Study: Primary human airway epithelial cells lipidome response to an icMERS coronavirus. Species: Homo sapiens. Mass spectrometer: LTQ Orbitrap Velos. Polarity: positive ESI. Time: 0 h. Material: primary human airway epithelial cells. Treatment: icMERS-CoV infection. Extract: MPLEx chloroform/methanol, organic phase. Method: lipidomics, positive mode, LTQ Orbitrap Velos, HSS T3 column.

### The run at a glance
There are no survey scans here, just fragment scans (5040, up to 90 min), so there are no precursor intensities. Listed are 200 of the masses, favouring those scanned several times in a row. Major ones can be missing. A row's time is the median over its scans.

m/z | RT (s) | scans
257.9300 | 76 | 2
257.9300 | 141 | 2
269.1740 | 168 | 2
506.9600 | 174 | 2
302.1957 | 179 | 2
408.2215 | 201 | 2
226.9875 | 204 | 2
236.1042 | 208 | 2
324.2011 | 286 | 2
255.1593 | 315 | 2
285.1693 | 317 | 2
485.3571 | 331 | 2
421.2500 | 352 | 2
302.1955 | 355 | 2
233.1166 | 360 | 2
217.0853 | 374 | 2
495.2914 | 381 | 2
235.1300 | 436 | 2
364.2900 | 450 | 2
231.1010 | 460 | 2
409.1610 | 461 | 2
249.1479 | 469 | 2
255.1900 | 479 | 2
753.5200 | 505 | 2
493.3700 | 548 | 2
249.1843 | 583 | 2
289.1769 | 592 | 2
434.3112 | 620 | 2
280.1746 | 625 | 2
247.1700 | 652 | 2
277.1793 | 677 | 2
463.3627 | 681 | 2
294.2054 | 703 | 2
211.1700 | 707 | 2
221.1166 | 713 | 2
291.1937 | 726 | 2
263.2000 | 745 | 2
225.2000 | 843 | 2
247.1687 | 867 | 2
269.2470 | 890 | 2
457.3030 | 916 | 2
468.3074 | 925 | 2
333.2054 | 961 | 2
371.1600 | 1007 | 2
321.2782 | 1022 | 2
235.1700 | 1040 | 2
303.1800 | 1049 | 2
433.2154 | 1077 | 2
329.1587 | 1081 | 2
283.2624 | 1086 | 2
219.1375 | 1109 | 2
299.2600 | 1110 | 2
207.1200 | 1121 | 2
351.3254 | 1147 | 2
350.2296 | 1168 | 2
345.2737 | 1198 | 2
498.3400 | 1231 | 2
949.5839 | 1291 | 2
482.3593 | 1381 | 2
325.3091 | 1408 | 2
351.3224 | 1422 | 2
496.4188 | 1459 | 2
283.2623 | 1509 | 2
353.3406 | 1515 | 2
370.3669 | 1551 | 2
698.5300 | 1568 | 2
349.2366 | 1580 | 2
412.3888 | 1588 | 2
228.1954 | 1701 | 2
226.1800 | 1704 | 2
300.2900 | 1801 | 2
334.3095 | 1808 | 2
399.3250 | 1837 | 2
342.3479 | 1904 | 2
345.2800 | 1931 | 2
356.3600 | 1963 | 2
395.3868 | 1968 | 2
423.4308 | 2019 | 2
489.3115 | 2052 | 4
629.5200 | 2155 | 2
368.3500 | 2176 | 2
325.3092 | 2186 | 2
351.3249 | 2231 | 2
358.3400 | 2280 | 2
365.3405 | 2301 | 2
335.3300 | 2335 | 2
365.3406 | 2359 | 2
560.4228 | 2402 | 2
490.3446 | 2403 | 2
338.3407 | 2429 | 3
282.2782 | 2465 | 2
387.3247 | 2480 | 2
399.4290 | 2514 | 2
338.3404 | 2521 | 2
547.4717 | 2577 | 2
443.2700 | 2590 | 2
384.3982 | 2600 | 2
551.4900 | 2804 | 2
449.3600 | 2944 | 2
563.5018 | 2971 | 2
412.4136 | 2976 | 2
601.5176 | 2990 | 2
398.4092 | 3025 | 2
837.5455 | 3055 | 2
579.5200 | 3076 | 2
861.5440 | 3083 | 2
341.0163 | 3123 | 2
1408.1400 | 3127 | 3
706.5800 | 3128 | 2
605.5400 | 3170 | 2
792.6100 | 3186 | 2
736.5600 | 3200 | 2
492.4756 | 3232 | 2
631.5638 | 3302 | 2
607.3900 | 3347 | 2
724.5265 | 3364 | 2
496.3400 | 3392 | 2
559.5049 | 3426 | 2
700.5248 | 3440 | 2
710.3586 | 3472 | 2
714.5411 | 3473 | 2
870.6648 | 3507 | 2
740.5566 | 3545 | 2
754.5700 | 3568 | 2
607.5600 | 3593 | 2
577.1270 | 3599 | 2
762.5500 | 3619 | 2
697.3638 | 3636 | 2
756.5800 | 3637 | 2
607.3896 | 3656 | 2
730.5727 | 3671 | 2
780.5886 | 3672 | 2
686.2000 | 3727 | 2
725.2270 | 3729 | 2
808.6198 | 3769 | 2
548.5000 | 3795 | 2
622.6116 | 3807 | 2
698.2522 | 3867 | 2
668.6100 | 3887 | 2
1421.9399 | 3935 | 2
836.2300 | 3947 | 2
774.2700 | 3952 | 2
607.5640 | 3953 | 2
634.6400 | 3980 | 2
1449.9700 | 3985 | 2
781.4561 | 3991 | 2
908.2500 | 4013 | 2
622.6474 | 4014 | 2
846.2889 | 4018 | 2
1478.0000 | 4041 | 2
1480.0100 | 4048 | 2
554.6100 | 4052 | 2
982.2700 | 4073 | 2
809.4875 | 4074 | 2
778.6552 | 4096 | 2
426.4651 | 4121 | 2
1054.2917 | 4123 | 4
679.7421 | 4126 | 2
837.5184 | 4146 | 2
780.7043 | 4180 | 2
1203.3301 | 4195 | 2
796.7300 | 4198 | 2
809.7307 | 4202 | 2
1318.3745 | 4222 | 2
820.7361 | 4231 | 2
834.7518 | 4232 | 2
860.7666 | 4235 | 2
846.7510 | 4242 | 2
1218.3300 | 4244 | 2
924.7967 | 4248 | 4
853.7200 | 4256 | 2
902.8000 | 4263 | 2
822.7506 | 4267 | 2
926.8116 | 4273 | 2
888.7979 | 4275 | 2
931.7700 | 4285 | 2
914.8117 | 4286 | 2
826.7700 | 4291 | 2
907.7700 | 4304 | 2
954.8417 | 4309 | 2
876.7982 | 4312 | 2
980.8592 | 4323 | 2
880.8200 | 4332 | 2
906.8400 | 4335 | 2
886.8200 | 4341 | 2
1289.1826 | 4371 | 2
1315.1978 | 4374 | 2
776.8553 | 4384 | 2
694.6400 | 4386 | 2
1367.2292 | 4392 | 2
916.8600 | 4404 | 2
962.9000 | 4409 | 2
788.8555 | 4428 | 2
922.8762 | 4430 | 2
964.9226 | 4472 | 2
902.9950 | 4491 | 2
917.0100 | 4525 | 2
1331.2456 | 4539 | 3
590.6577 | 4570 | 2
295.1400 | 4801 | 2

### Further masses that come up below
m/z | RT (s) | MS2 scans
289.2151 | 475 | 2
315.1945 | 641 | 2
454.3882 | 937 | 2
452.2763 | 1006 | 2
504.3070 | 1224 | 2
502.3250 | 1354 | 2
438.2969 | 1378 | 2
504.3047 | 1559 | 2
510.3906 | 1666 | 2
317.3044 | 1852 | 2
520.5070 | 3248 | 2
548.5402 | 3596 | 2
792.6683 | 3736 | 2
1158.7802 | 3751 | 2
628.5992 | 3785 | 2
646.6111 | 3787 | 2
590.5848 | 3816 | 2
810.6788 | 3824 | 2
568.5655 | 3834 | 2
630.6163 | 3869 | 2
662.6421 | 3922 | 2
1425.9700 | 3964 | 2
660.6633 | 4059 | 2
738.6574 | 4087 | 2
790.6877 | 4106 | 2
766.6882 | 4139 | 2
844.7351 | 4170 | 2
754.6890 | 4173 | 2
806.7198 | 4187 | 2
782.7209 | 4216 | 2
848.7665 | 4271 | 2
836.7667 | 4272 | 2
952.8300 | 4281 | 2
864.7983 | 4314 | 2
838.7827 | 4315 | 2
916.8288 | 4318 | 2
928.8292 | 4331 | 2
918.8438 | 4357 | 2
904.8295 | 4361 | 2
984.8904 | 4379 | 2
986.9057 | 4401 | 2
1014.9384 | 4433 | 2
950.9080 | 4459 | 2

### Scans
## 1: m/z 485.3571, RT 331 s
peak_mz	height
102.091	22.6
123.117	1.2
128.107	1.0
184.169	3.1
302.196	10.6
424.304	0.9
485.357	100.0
[M+H]+ of C26H48N2O6, probably CC1(C)CC(OC(=O)CCC(=O)OC2CC(C)(C)N(CCO)C(C)(C)C2)CC(C)(C)N1CCO. Likely class: Piperidines.
Fragment ions: 102.091 C5H12NO+; 123.117 C9H15+; 128.107 C7H14NO+; 184.169 C11H22NO+ from *C1CC(C)(C)N(CCO)C(C)(C)C1; 302.196 C15H28NO5+ from *OC(=O)CCC(=O)OC1CC(C)(C)N(CCO)C(C)(C)C1; 485.357 C26H49N2O6+ precursor
Candidates for C26H48N2O6 [M+H]+, with the chance of each: CC1(C)CC(OC(=O)CCC(=O)OC2CC(C)(C)N(CCO)C(C)(C)C2)CC(C)(C)N1CCO (0.72); CCON1C(C)(C)CC(OC(=O)CCC(=O)OC2CC(C)(C)N(OCC)C(C)(C)C2)CC1(C)C (0.04); something else (0.24)

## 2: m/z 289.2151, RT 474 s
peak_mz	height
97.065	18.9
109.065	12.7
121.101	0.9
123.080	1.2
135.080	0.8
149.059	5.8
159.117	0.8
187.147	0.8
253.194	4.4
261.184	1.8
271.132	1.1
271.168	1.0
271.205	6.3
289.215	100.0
[M+H]+ of C19H28O2. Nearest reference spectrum Testosterone, CC12CCC(=O)C=C1CCC1C2CCC2(C)C(O)CCC12; the fit is partial, so an isomer is as likely. Belongs to Steroids and steroid derivatives.
Fragment ions: 97.065 C6H9O+ (C13H20O lost); 109.065 C7H9O+ (C12H20O lost); 121.101 C9H13+ (C10H16O2 lost); 123.080 C8H11O+ (C11H18O lost); 159.117 C12H15+ (C7H14O2 lost); 187.147 C14H19+ (C5H10O2 lost); 253.194 C19H25+ (2 H2O lost); 271.205 C19H27O+ (H2O lost); 289.215 C19H29O2+ precursor

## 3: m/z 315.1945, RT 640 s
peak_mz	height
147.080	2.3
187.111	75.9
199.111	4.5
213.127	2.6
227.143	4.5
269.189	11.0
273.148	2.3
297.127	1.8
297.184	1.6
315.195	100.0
Level 2: 1,4a-dimethyl-9-oxo-7-propan-2-yl-3,4,10,10a-tetrahydro-2H-phenanthrene-1-carboxylic acid | C20H26O3 | [M+H]+ | c1cc(C(C)C)cc2c1C1(C)CCCC(C)(C(=O)O)C1CC2=O. (Lipids and lipid-like molecules / Prenol lipids).
Fragment ions: 147.080 C10H11O+ (C10H16O2 lost); 187.111 C13H15O+ (C7H12O2 lost); 199.111 C14H15O+ (C6H12O2 lost); 213.127 C15H17O+ (C5H10O2 lost); 227.143 C16H19O+ (C4H8O2 lost); 269.189 C19H25O+ (CH2O2 lost); 273.148 C17H21O3+ (C3H6 lost); 315.195 C20H27O3+ precursor

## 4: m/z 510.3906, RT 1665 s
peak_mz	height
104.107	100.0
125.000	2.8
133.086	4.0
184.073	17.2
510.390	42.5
Tentatively the lipid LPC O-18:0 (C26H56NO6P, [M+H]+).
Fragment ions: 104.107 C5H14NO+; 184.073 C5H15NO4P+; 510.390 C26H57NO6P+ precursor

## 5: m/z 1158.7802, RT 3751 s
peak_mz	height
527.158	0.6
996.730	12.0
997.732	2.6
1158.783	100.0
Tentatively CCCCCCCCCCCCCC=CC(O)C(COC1OC(CO)C(O)C(OC2OC(CO)C(O)C(O)C2O)C1OC1OC(CO)C(O)C(O)C1O)NC(=O)CCCCCCCCCCCCCCCCCCCCCCC or a related isomer (C60H113NO18, [M+Na]+). Likely class: Sphingolipids.
Fragment ions: 996.730 C54H103NNaO13+ (C6H10O5 lost); 1158.783 C60H113NNaO18+ precursor
Candidates for C60H113NO18 [M+Na]+, with the chance of each: CCCCCCCCCCCCCC=CC(O)C(COC1OC(CO)C(O)C(OC2OC(CO)C(O)C(O)C2O)C1OC1OC(CO)C(O)C(O)C1O)NC(=O)CCCCCCCCCCCCCCCCCCCCCCC (0.26); CCCCCCCCCCCCCC=CC(O)C(COC1OC(COC2OC(CO)C(OC3OC(CO)C(O)C(O)C3O)C(O)C2O)C(O)C(O)C1O)NC(=O)CCCCCCCCCCCCCCCCCCCCCCC (0.09); CCCCCCCCCCCCCC=CC(O)C(COC1OC(CO)C(OC2OC(CO)C(OC3OC(CO)C(O)C(O)C3O)C(O)C2O)C(O)C1O)NC(=O)CCCCCCCCCCCCCCCCCCCCCCC (0.07); iGb3Cer d18:1/24:0, CCCCCCCCCCCCCC=CC(O)C(COC1OC(CO)C(OC2OC(CO)C(O)C(OC3OC(CO)C(O)C(O)C3O)C2O)C(O)C1O)NC(=O)CCCCCCCCCCCCCCCCCCCCCCC (0.05); something else (0.53)

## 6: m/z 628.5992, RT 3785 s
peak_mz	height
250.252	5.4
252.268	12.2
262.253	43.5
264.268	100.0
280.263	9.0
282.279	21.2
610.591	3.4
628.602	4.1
Cer 42:3;O2, C42H79NO3, [M+H-H2O]+; ceramide by its class-specific fragments.
Fragment ions: 250.252 C17H32N+; 252.268 C17H34N+; 262.253 C18H32N+; 264.268 C18H34N+; 280.263 C18H34NO+; 282.279 C18H36NO+; 628.602 C42H78NO2+ precursor

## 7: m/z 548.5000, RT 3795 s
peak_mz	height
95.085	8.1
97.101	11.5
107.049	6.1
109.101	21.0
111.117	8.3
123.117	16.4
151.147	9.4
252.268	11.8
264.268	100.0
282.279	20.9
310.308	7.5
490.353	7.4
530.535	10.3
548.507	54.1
ceramide; Cer 18:1;O2/17:2; C35H65NO3; [M+H]+.
Fragment ions: 95.085 C7H11+; 97.101 C7H13+; 107.049 C7H7O+; 109.101 C8H13+; 111.117 C8H15+; 123.117 C9H15+; 151.147 C11H19+; 252.268 C17H34N+; 264.268 C18H34N+; 282.279 C18H36NO+; 548.507 C35H66NO3+ precursor

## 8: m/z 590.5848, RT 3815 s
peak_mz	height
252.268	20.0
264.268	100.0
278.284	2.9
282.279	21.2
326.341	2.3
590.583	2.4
Fragments are those of a ceramide. Mass fits Cer 18:1;O2/21:0, C39H77NO3, as [M+H-H2O]+. Double-bond positions are not determined.
Fragment ions: 252.268 C17H34N+; 264.268 C18H34N+; 282.279 C18H36NO+; 590.583 C39H76NO2+ precursor

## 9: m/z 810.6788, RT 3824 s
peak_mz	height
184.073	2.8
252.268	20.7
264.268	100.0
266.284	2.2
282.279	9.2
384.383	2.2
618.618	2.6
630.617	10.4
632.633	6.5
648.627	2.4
The fragments point to hexosylceramide: HexCer 18:1;O2/24:1, C48H91NO8, [M+H]+. Double-bond positions are not determined.
Fragment ions: 252.268 C17H34N+; 264.268 C18H34N+; 282.279 C18H36NO+; 630.617 C42H80NO2+ (C6H12O6 lost); 632.633 C42H82NO2+ (C6H10O6 lost)

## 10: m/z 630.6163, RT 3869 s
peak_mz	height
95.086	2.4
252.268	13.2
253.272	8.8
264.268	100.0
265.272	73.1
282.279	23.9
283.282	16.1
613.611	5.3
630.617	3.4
Level 3: Cer 18:1;O2/24:1 | C42H81NO3 | [M+H-H2O]+.
Fragment ions: 252.268 C17H34N+; 264.268 C18H34N+; 282.279 C18H36NO+; 630.617 C42H80NO2+ precursor

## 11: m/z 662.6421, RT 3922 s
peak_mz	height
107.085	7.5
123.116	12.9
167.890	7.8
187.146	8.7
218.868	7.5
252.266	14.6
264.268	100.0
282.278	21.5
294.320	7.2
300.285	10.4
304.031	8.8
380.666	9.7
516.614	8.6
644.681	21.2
Cer 18:1;O2/25:1, C43H83NO3, [M+H]+; ceramide by its class-specific fragments.
Fragment ions: 107.085 C8H11+; 123.116 C9H15+; 264.268 C18H34N+; 282.278 C18H36NO+

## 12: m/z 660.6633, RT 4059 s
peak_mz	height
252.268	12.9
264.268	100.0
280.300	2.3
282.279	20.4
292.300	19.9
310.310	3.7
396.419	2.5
Lipid: Cer 18:1;O2/26:0 (C44H87NO3, [M+H-H2O]+).
Fragment ions: 252.268 C17H34N+; 264.268 C18H34N+; 282.279 C18H36NO+; 292.300 C20H38N+

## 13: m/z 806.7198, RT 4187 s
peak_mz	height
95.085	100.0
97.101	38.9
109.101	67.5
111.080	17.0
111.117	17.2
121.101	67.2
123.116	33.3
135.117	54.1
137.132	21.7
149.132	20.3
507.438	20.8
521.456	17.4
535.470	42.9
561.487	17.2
[M+NH4]+ of TG 47:2, C50H92O6 (rule-based lipid annotation).
Fragment ions: 95.085 C7H11+; 97.101 C7H13+; 109.101 C8H13+; 111.080 C7H11O+; 111.117 C8H15+; 121.101 C9H13+; 123.116 C9H15+; 135.117 C10H15+; 137.132 C10H17+; 149.132 C11H17+; 521.456 C33H61O4+; 535.470 C34H63O4+; 561.487 C36H65O4+

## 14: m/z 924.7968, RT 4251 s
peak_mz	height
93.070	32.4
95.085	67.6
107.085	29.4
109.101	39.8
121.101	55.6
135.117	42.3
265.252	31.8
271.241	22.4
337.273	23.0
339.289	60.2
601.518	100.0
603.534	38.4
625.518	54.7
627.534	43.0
[M+NH4]+ of TG 56:6, C59H102O6 (rule-based lipid annotation).
Fragment ions: 93.070 C7H9+; 95.085 C7H11+; 107.085 C8H11+; 109.101 C8H13+; 121.101 C9H13+; 135.117 C10H15+; 265.252 C18H33O+; 271.241 C20H31+; 337.273 C21H37O3+; 339.289 C21H39O3+; 601.518 C39H69O4+; 603.534 C39H71O4+; 625.518 C41H69O4+; 627.534 C41H71O4+

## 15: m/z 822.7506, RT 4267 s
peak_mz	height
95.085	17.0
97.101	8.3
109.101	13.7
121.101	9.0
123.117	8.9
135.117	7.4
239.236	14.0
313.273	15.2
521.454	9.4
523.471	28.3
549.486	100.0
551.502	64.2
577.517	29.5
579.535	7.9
[M+NH4]+ of TG 48:1, C51H96O6 (rule-based lipid annotation).
Fragment ions: 95.085 C7H11+; 97.101 C7H13+; 109.101 C8H13+; 121.101 C9H13+; 123.117 C9H15+; 135.117 C10H15+; 239.236 C16H31O+; 313.273 C19H37O3+; 521.454 C33H61O4+; 523.471 C33H63O4+; 549.486 C35H65O4+; 551.502 C35H67O4+; 577.517 C37H69O4+; 579.535 C37H71O4+

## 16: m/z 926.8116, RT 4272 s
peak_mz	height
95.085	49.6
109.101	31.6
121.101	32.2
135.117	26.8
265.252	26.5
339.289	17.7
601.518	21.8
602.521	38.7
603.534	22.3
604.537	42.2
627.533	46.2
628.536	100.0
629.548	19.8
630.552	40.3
[M+NH4]+ of TG 56:5, C59H104O6 (rule-based lipid annotation).
Fragment ions: 95.085 C7H11+; 109.101 C8H13+; 121.101 C9H13+; 135.117 C10H15+; 265.252 C18H33O+; 339.289 C21H39O3+; 601.518 C39H69O4+; 603.534 C39H71O4+; 627.533 C41H71O4+; 629.548 C41H73O4+

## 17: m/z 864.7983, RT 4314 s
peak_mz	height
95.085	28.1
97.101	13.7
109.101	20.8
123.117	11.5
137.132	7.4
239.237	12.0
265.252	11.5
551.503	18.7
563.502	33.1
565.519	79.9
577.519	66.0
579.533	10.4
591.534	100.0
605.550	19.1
[M+NH4]+ of TG 51:1, C54H102O6 (rule-based lipid annotation).
Fragment ions: 95.085 C7H11+; 97.101 C7H13+; 109.101 C8H13+; 123.117 C9H15+; 137.132 C10H17+; 239.237 C16H31O+; 265.252 C18H33O+; 551.503 C35H67O4+; 563.502 C36H67O4+; 565.519 C36H69O4+; 577.519 C37H69O4+; 579.533 C37H71O4+; 591.534 C38H71O4+; 605.550 C39H73O4+

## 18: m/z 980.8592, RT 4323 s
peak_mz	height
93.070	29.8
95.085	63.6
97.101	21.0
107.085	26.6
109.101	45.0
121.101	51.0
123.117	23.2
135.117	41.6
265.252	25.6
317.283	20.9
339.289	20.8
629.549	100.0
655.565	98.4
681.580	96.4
triacylglycerol; TG 60:6; C63H110O6; [M+NH4]+.
Fragment ions: 93.070 C7H9+; 95.085 C7H11+; 97.101 C7H13+; 107.085 C8H11+; 109.101 C8H13+; 121.101 C9H13+; 123.117 C9H15+; 135.117 C10H15+; 265.252 C18H33O+; 317.283 C22H37O+; 339.289 C21H39O3+; 629.549 C41H73O4+; 655.565 C43H75O4+; 681.580 C45H77O4+

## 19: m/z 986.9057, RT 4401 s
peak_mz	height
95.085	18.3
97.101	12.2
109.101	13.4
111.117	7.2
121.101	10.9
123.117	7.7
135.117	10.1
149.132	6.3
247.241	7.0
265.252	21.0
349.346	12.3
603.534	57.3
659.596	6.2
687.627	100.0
triacylglycerol; TG 60:3; C63H116O6; [M+NH4]+.
Fragment ions: 95.085 C7H11+; 97.101 C7H13+; 109.101 C8H13+; 111.117 C8H15+; 121.101 C9H13+; 123.117 C9H15+; 135.117 C10H15+; 149.132 C11H17+; 247.241 C18H31+; 265.252 C18H33O+; 349.346 C24H45O+; 603.534 C39H71O4+; 659.596 C43H79O4+; 687.627 C45H83O4+

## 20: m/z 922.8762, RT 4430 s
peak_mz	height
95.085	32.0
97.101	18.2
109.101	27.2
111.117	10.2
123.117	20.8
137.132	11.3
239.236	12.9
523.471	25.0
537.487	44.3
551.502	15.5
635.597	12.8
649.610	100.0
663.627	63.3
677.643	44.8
[M+NH4]+ of TG 55:0, C58H112O6 (rule-based lipid annotation).
Fragment ions: 95.085 C7H11+; 97.101 C7H13+; 109.101 C8H13+; 111.117 C8H15+; 123.117 C9H15+; 137.132 C10H17+; 239.236 C16H31O+; 523.471 C33H63O4+; 537.487 C34H65O4+; 551.502 C35H67O4+; 635.597 C41H79O4+; 649.610 C42H81O4+; 663.627 C43H83O4+; 677.643 C44H85O4+

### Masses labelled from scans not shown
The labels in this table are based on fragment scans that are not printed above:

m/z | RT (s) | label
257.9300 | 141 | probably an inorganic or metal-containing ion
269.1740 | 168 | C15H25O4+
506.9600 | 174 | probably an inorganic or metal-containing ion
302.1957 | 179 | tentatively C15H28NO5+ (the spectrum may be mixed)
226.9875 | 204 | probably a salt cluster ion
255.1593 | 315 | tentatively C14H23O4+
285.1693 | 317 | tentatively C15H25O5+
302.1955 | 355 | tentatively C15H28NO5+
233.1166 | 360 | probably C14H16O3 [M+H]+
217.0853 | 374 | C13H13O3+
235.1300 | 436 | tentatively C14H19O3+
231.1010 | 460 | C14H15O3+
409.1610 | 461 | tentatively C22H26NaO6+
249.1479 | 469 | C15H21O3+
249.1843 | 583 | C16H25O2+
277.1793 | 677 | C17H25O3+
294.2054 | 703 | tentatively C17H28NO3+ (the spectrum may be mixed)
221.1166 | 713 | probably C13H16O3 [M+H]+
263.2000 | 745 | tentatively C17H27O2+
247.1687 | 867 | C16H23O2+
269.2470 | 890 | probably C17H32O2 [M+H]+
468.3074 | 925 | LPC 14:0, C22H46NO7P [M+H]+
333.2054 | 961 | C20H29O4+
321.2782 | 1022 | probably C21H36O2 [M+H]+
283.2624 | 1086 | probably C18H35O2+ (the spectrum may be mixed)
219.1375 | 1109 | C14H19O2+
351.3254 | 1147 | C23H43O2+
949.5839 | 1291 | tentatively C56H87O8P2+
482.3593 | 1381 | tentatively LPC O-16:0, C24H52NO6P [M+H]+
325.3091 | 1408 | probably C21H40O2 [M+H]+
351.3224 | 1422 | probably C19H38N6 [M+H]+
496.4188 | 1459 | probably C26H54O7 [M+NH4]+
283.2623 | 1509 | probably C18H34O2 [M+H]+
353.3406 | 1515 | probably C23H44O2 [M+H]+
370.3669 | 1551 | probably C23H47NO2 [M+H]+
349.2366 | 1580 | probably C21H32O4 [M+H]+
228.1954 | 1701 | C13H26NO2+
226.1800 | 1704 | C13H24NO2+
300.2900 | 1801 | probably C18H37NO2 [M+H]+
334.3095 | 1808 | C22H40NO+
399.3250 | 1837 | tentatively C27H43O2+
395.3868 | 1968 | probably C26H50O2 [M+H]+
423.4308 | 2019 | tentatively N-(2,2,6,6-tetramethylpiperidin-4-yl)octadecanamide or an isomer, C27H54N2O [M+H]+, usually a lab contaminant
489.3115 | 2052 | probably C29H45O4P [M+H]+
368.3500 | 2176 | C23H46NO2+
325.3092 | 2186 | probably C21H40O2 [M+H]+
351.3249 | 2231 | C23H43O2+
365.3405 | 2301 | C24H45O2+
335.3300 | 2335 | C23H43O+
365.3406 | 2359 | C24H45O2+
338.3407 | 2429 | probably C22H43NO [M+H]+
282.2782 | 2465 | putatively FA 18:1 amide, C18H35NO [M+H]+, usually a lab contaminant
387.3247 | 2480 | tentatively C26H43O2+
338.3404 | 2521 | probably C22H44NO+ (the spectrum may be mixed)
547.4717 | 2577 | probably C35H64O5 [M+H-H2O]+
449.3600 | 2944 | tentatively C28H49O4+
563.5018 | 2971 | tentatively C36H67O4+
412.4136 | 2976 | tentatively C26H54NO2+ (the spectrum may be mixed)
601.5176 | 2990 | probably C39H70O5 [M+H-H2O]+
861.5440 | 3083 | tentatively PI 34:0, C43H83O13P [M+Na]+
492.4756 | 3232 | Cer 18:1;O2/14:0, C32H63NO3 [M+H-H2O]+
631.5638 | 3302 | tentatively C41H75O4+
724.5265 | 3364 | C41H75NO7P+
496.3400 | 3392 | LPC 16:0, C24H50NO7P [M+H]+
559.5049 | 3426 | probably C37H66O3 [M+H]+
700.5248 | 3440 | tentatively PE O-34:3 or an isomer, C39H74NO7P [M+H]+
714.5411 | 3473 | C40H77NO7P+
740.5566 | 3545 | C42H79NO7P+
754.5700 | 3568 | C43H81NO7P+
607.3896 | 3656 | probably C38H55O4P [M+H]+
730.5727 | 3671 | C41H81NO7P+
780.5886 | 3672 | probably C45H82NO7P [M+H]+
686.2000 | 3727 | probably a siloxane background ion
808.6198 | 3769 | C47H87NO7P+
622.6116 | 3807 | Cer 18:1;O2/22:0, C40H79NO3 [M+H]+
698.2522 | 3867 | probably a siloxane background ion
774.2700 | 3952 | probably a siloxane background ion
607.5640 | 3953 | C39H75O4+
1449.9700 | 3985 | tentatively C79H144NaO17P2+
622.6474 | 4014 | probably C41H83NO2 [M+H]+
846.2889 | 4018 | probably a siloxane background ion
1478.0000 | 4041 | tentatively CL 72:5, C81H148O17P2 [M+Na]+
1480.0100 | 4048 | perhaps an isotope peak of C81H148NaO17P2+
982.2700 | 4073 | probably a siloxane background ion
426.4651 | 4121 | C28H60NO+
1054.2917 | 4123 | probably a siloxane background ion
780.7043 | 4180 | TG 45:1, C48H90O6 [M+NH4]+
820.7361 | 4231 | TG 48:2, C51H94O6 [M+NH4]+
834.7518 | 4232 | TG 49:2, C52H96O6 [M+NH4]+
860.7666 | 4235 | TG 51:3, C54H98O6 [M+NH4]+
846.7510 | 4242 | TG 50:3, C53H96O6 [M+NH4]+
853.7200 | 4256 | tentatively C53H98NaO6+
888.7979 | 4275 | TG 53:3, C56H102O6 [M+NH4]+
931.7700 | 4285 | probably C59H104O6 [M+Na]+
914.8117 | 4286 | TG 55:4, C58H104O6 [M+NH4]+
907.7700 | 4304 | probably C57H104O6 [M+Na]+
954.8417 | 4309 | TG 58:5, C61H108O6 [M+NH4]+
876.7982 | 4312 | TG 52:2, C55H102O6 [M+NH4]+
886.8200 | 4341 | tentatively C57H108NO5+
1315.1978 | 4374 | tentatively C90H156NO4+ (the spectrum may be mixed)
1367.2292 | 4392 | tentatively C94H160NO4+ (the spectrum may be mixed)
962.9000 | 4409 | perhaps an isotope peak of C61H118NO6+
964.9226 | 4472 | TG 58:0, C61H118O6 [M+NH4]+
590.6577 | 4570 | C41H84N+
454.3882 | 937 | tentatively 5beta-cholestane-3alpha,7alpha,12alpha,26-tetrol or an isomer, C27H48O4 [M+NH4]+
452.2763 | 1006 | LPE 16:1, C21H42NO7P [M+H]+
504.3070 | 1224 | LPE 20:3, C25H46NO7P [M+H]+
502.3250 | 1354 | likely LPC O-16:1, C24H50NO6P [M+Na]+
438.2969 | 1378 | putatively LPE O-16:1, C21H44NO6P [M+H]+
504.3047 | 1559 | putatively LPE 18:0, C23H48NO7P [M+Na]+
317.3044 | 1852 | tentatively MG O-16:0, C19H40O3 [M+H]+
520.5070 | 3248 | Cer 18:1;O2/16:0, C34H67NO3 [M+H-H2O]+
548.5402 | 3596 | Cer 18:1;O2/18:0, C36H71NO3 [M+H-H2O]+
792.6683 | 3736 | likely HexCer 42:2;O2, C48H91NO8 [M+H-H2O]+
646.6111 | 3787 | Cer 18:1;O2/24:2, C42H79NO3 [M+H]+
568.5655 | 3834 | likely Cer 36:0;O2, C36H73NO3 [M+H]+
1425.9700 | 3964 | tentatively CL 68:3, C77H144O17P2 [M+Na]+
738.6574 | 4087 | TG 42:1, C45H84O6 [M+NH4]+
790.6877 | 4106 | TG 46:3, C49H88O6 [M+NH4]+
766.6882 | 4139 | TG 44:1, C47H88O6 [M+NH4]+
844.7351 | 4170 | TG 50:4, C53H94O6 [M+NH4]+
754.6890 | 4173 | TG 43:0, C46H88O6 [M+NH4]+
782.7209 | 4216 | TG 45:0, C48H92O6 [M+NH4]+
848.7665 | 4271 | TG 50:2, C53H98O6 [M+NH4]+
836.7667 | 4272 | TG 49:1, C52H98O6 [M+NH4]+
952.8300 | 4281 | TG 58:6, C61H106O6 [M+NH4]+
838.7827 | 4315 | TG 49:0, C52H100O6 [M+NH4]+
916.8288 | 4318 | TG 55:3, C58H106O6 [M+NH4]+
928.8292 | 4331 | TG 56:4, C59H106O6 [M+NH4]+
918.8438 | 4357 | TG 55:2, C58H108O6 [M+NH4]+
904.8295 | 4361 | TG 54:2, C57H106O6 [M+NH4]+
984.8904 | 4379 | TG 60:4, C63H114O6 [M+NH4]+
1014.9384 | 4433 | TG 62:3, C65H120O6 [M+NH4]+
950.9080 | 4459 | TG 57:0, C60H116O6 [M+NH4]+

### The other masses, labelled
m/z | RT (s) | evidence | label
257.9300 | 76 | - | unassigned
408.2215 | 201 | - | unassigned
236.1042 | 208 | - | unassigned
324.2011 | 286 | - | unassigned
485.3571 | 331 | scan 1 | likely CC1(C)CC(OC(=O)CCC(=O)OC2CC(C)(C)N(CCO)C(C)(C)C2)CC(C)(C)N1CCO, C26H48N2O6 [M+H]+, usually a lab contaminant
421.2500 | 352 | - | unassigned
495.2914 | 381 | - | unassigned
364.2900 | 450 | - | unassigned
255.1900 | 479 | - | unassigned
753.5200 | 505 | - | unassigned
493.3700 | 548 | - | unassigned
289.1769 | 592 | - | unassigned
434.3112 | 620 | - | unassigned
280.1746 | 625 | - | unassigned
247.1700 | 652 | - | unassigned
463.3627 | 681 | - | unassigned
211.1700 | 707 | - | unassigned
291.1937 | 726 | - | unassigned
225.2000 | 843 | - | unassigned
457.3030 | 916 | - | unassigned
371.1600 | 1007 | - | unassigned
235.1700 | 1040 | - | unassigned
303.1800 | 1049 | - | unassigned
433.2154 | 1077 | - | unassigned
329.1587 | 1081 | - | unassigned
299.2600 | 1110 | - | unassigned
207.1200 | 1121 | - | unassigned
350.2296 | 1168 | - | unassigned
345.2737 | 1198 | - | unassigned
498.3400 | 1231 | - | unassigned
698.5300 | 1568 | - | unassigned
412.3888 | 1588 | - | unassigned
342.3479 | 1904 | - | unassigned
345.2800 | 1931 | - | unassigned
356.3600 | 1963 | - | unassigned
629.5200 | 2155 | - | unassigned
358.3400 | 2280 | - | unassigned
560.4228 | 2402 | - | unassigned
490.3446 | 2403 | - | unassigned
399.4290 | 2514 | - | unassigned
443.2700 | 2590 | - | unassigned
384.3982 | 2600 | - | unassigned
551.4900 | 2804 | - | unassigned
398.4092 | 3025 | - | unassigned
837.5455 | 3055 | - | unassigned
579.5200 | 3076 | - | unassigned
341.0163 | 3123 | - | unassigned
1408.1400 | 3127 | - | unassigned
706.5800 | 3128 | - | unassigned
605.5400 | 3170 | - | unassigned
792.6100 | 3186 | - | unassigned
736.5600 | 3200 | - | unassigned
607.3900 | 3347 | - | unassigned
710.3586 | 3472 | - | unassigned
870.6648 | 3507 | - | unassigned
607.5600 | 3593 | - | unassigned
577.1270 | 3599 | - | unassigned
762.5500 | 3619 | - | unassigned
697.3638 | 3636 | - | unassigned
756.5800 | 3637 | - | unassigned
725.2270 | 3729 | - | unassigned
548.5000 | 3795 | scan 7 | Cer 18:1;O2/17:2, C35H65NO3 [M+H]+
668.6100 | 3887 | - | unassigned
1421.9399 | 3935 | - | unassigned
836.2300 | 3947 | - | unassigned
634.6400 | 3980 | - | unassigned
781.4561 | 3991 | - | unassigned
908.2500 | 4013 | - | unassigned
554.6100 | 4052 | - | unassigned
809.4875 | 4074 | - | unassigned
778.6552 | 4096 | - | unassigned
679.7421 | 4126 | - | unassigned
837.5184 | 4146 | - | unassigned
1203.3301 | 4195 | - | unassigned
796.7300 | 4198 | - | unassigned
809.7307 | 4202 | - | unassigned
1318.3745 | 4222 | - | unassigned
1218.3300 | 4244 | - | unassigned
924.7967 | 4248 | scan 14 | TG 56:6, C59H102O6 [M+NH4]+
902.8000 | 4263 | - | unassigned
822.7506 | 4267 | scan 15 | TG 48:1, C51H96O6 [M+NH4]+
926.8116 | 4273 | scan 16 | TG 56:5, C59H104O6 [M+NH4]+
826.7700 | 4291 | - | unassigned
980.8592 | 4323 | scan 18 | TG 60:6, C63H110O6 [M+NH4]+
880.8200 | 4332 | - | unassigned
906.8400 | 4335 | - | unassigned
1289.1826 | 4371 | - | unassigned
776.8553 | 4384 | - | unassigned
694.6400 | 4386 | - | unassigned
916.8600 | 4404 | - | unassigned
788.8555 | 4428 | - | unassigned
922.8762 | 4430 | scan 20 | TG 55:0, C58H112O6 [M+NH4]+
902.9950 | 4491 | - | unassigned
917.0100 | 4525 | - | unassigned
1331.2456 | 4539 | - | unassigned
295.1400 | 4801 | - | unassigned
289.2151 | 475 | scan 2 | tentatively Testosterone or an isomer, C19H28O2 [M+H]+
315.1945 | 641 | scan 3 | putatively 1,4a-dimethyl-9-oxo-7-propan-2-yl-3,4,10,10a-tetrahydro-2H-phenanthrene-1-carboxylic acid, C20H26O3 [M+H]+
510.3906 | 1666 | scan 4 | tentatively LPC O-18:0, C26H56NO6P [M+H]+
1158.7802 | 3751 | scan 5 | tentatively CCCCCCCCCCCCCC=CC(O)C(COC1OC(CO)C(O)C(OC2OC(CO)C(O)C(O)C2O)C1OC1OC(CO)C(O)C(O)C1O)NC(=O)CCCCCCCCCCCCCCCCCCCCCCC or an isomer, C60H113NO18 [M+Na]+
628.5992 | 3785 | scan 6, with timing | probably [M+H-H2O]+ of the molecule that gives 646.6111 (Cer 18:1;O2/24:2)
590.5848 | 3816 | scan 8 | Cer 18:1;O2/21:0, C39H77NO3 [M+H-H2O]+
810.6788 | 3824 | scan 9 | HexCer 18:1;O2/24:1, C48H91NO8 [M+H]+
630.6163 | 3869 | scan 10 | Cer 18:1;O2/24:1, C42H81NO3 [M+H-H2O]+
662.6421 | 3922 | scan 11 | Cer 18:1;O2/25:1, C43H83NO3 [M+H]+
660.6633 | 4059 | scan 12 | Cer 18:1;O2/26:0, C44H87NO3 [M+H-H2O]+
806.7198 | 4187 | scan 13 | TG 47:2, C50H92O6 [M+NH4]+
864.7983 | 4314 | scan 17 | TG 51:1, C54H102O6 [M+NH4]+
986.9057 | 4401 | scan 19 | TG 60:3, C63H116O6 [M+NH4]+

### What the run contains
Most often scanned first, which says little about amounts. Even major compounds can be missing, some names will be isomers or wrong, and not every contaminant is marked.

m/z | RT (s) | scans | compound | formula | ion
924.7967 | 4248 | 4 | TG 56:6 | C59H102O6 | [M+NH4]+
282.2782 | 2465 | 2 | putatively FA 18:1 amide, usually a lab contaminant | C18H35NO | [M+H]+
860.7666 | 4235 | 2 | TG 51:3 | C54H98O6 | [M+NH4]+
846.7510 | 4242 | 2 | TG 50:3 | C53H96O6 | [M+NH4]+
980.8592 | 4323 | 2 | TG 60:6 | C63H110O6 | [M+NH4]+
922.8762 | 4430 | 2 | TG 55:0 | C58H112O6 | [M+NH4]+
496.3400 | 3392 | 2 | LPC 16:0 | C24H50NO7P | [M+H]+
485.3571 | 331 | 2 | likely CC1(C)CC(OC(=O)CCC(=O)OC2CC(C)(C)N(CCO)C(C)(C)C2)CC(C)(C)N1CCO, usually a lab contaminant | C26H48N2O6 | [M+H]+
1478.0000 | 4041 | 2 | tentatively CL 72:5 | C81H148O17P2 | [M+Na]+
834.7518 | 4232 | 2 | TG 49:2 | C52H96O6 | [M+NH4]+
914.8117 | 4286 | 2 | TG 55:4 | C58H104O6 | [M+NH4]+
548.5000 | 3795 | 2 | Cer 18:1;O2/17:2 | C35H65NO3 | [M+H]+
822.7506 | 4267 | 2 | TG 48:1 | C51H96O6 | [M+NH4]+
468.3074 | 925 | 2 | LPC 14:0 | C22H46NO7P | [M+H]+
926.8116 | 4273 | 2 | TG 56:5 | C59H104O6 | [M+NH4]+
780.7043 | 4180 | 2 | TG 45:1 | C48H90O6 | [M+NH4]+
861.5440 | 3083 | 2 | tentatively PI 34:0 | C43H83O13P | [M+Na]+
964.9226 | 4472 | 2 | TG 58:0 | C61H118O6 | [M+NH4]+
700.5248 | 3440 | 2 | tentatively PE O-34:3 or an isomer | C39H74NO7P | [M+H]+
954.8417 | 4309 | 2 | TG 58:5 | C61H108O6 | [M+NH4]+
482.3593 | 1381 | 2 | tentatively LPC O-16:0 | C24H52NO6P | [M+H]+
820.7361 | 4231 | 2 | TG 48:2 | C51H94O6 | [M+NH4]+
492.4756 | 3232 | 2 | Cer 18:1;O2/14:0 | C32H63NO3 | [M+H-H2O]+
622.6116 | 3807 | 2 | Cer 18:1;O2/22:0 | C40H79NO3 | [M+H]+
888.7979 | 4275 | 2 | TG 53:3 | C56H102O6 | [M+NH4]+
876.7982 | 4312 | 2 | TG 52:2 | C55H102O6 | [M+NH4]+
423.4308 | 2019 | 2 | tentatively N-(2,2,6,6-tetramethylpiperidin-4-yl)octadecanamide or an isomer, usually a lab contaminant | C27H54N2O | [M+H]+
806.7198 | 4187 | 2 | TG 47:2 | C50H92O6 | [M+NH4]+
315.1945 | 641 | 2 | putatively 1,4a-dimethyl-9-oxo-7-propan-2-yl-3,4,10,10a-tetrahydro-2H-phenanthrene-1-carboxylic acid | C20H26O3 | [M+H]+
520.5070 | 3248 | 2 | Cer 18:1;O2/16:0 | C34H67NO3 | [M+H-H2O]+
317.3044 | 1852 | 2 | tentatively MG O-16:0 | C19H40O3 | [M+H]+
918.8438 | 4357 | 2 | TG 55:2 | C58H108O6 | [M+NH4]+
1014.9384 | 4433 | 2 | TG 62:3 | C65H120O6 | [M+NH4]+
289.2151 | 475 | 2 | tentatively Testosterone or an isomer | C19H28O2 | [M+H]+
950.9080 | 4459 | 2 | TG 57:0 | C60H116O6 | [M+NH4]+
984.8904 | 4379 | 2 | TG 60:4 | C63H114O6 | [M+NH4]+
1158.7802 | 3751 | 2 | tentatively CCCCCCCCCCCCCC=CC(O)C(COC1OC(CO)C(O)C(OC2OC(CO)C(O)C(O)C2O)C1OC1OC(CO)C(O)C(O)C1O)NC(=O)CCCCCCCCCCCCCCCCCCCCCCC or an isomer | C60H113NO18 | [M+Na]+
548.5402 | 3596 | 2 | Cer 18:1;O2/18:0 | C36H71NO3 | [M+H-H2O]+
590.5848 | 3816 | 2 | Cer 18:1;O2/21:0 | C39H77NO3 | [M+H-H2O]+
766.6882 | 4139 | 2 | TG 44:1 | C47H88O6 | [M+NH4]+
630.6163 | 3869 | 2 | Cer 18:1;O2/24:1 | C42H81NO3 | [M+H-H2O]+
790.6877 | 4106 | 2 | TG 46:3 | C49H88O6 | [M+NH4]+
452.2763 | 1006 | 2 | LPE 16:1 | C21H42NO7P | [M+H]+
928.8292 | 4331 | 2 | TG 56:4 | C59H106O6 | [M+NH4]+
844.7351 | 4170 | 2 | TG 50:4 | C53H94O6 | [M+NH4]+
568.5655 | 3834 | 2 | likely Cer 36:0;O2 | C36H73NO3 | [M+H]+
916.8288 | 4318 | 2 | TG 55:3 | C58H106O6 | [M+NH4]+
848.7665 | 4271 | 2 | TG 50:2 | C53H98O6 | [M+NH4]+
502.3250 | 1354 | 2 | likely LPC O-16:1 | C24H50NO6P | [M+Na]+
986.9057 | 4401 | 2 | TG 60:3 | C63H116O6 | [M+NH4]+
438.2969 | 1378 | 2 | putatively LPE O-16:1 | C21H44NO6P | [M+H]+
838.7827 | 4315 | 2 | TG 49:0 | C52H100O6 | [M+NH4]+
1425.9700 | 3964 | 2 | tentatively CL 68:3 | C77H144O17P2 | [M+Na]+
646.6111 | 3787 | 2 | Cer 18:1;O2/24:2 | C42H79NO3 | [M+H]+
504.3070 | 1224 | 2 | LPE 20:3 | C25H46NO7P | [M+H]+
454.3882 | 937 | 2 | tentatively 5beta-cholestane-3alpha,7alpha,12alpha,26-tetrol or an isomer | C27H48O4 | [M+NH4]+
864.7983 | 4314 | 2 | TG 51:1 | C54H102O6 | [M+NH4]+
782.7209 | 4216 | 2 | TG 45:0 | C48H92O6 | [M+NH4]+
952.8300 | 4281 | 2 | TG 58:6 | C61H106O6 | [M+NH4]+
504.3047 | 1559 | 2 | putatively LPE 18:0 | C23H48NO7P | [M+Na]+
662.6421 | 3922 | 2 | Cer 18:1;O2/25:1 | C43H83NO3 | [M+H]+
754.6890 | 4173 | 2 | TG 43:0 | C46H88O6 | [M+NH4]+
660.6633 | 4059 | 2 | Cer 18:1;O2/26:0 | C44H87NO3 | [M+H-H2O]+
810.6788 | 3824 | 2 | HexCer 18:1;O2/24:1 | C48H91NO8 | [M+H]+
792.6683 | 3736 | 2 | likely HexCer 42:2;O2 | C48H91NO8 | [M+H-H2O]+
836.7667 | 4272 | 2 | TG 49:1 | C52H98O6 | [M+NH4]+
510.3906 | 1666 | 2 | tentatively LPC O-18:0 | C26H56NO6P | [M+H]+
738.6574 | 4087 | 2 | TG 42:1 | C45H84O6 | [M+NH4]+
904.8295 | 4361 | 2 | TG 54:2 | C57H106O6 | [M+NH4]+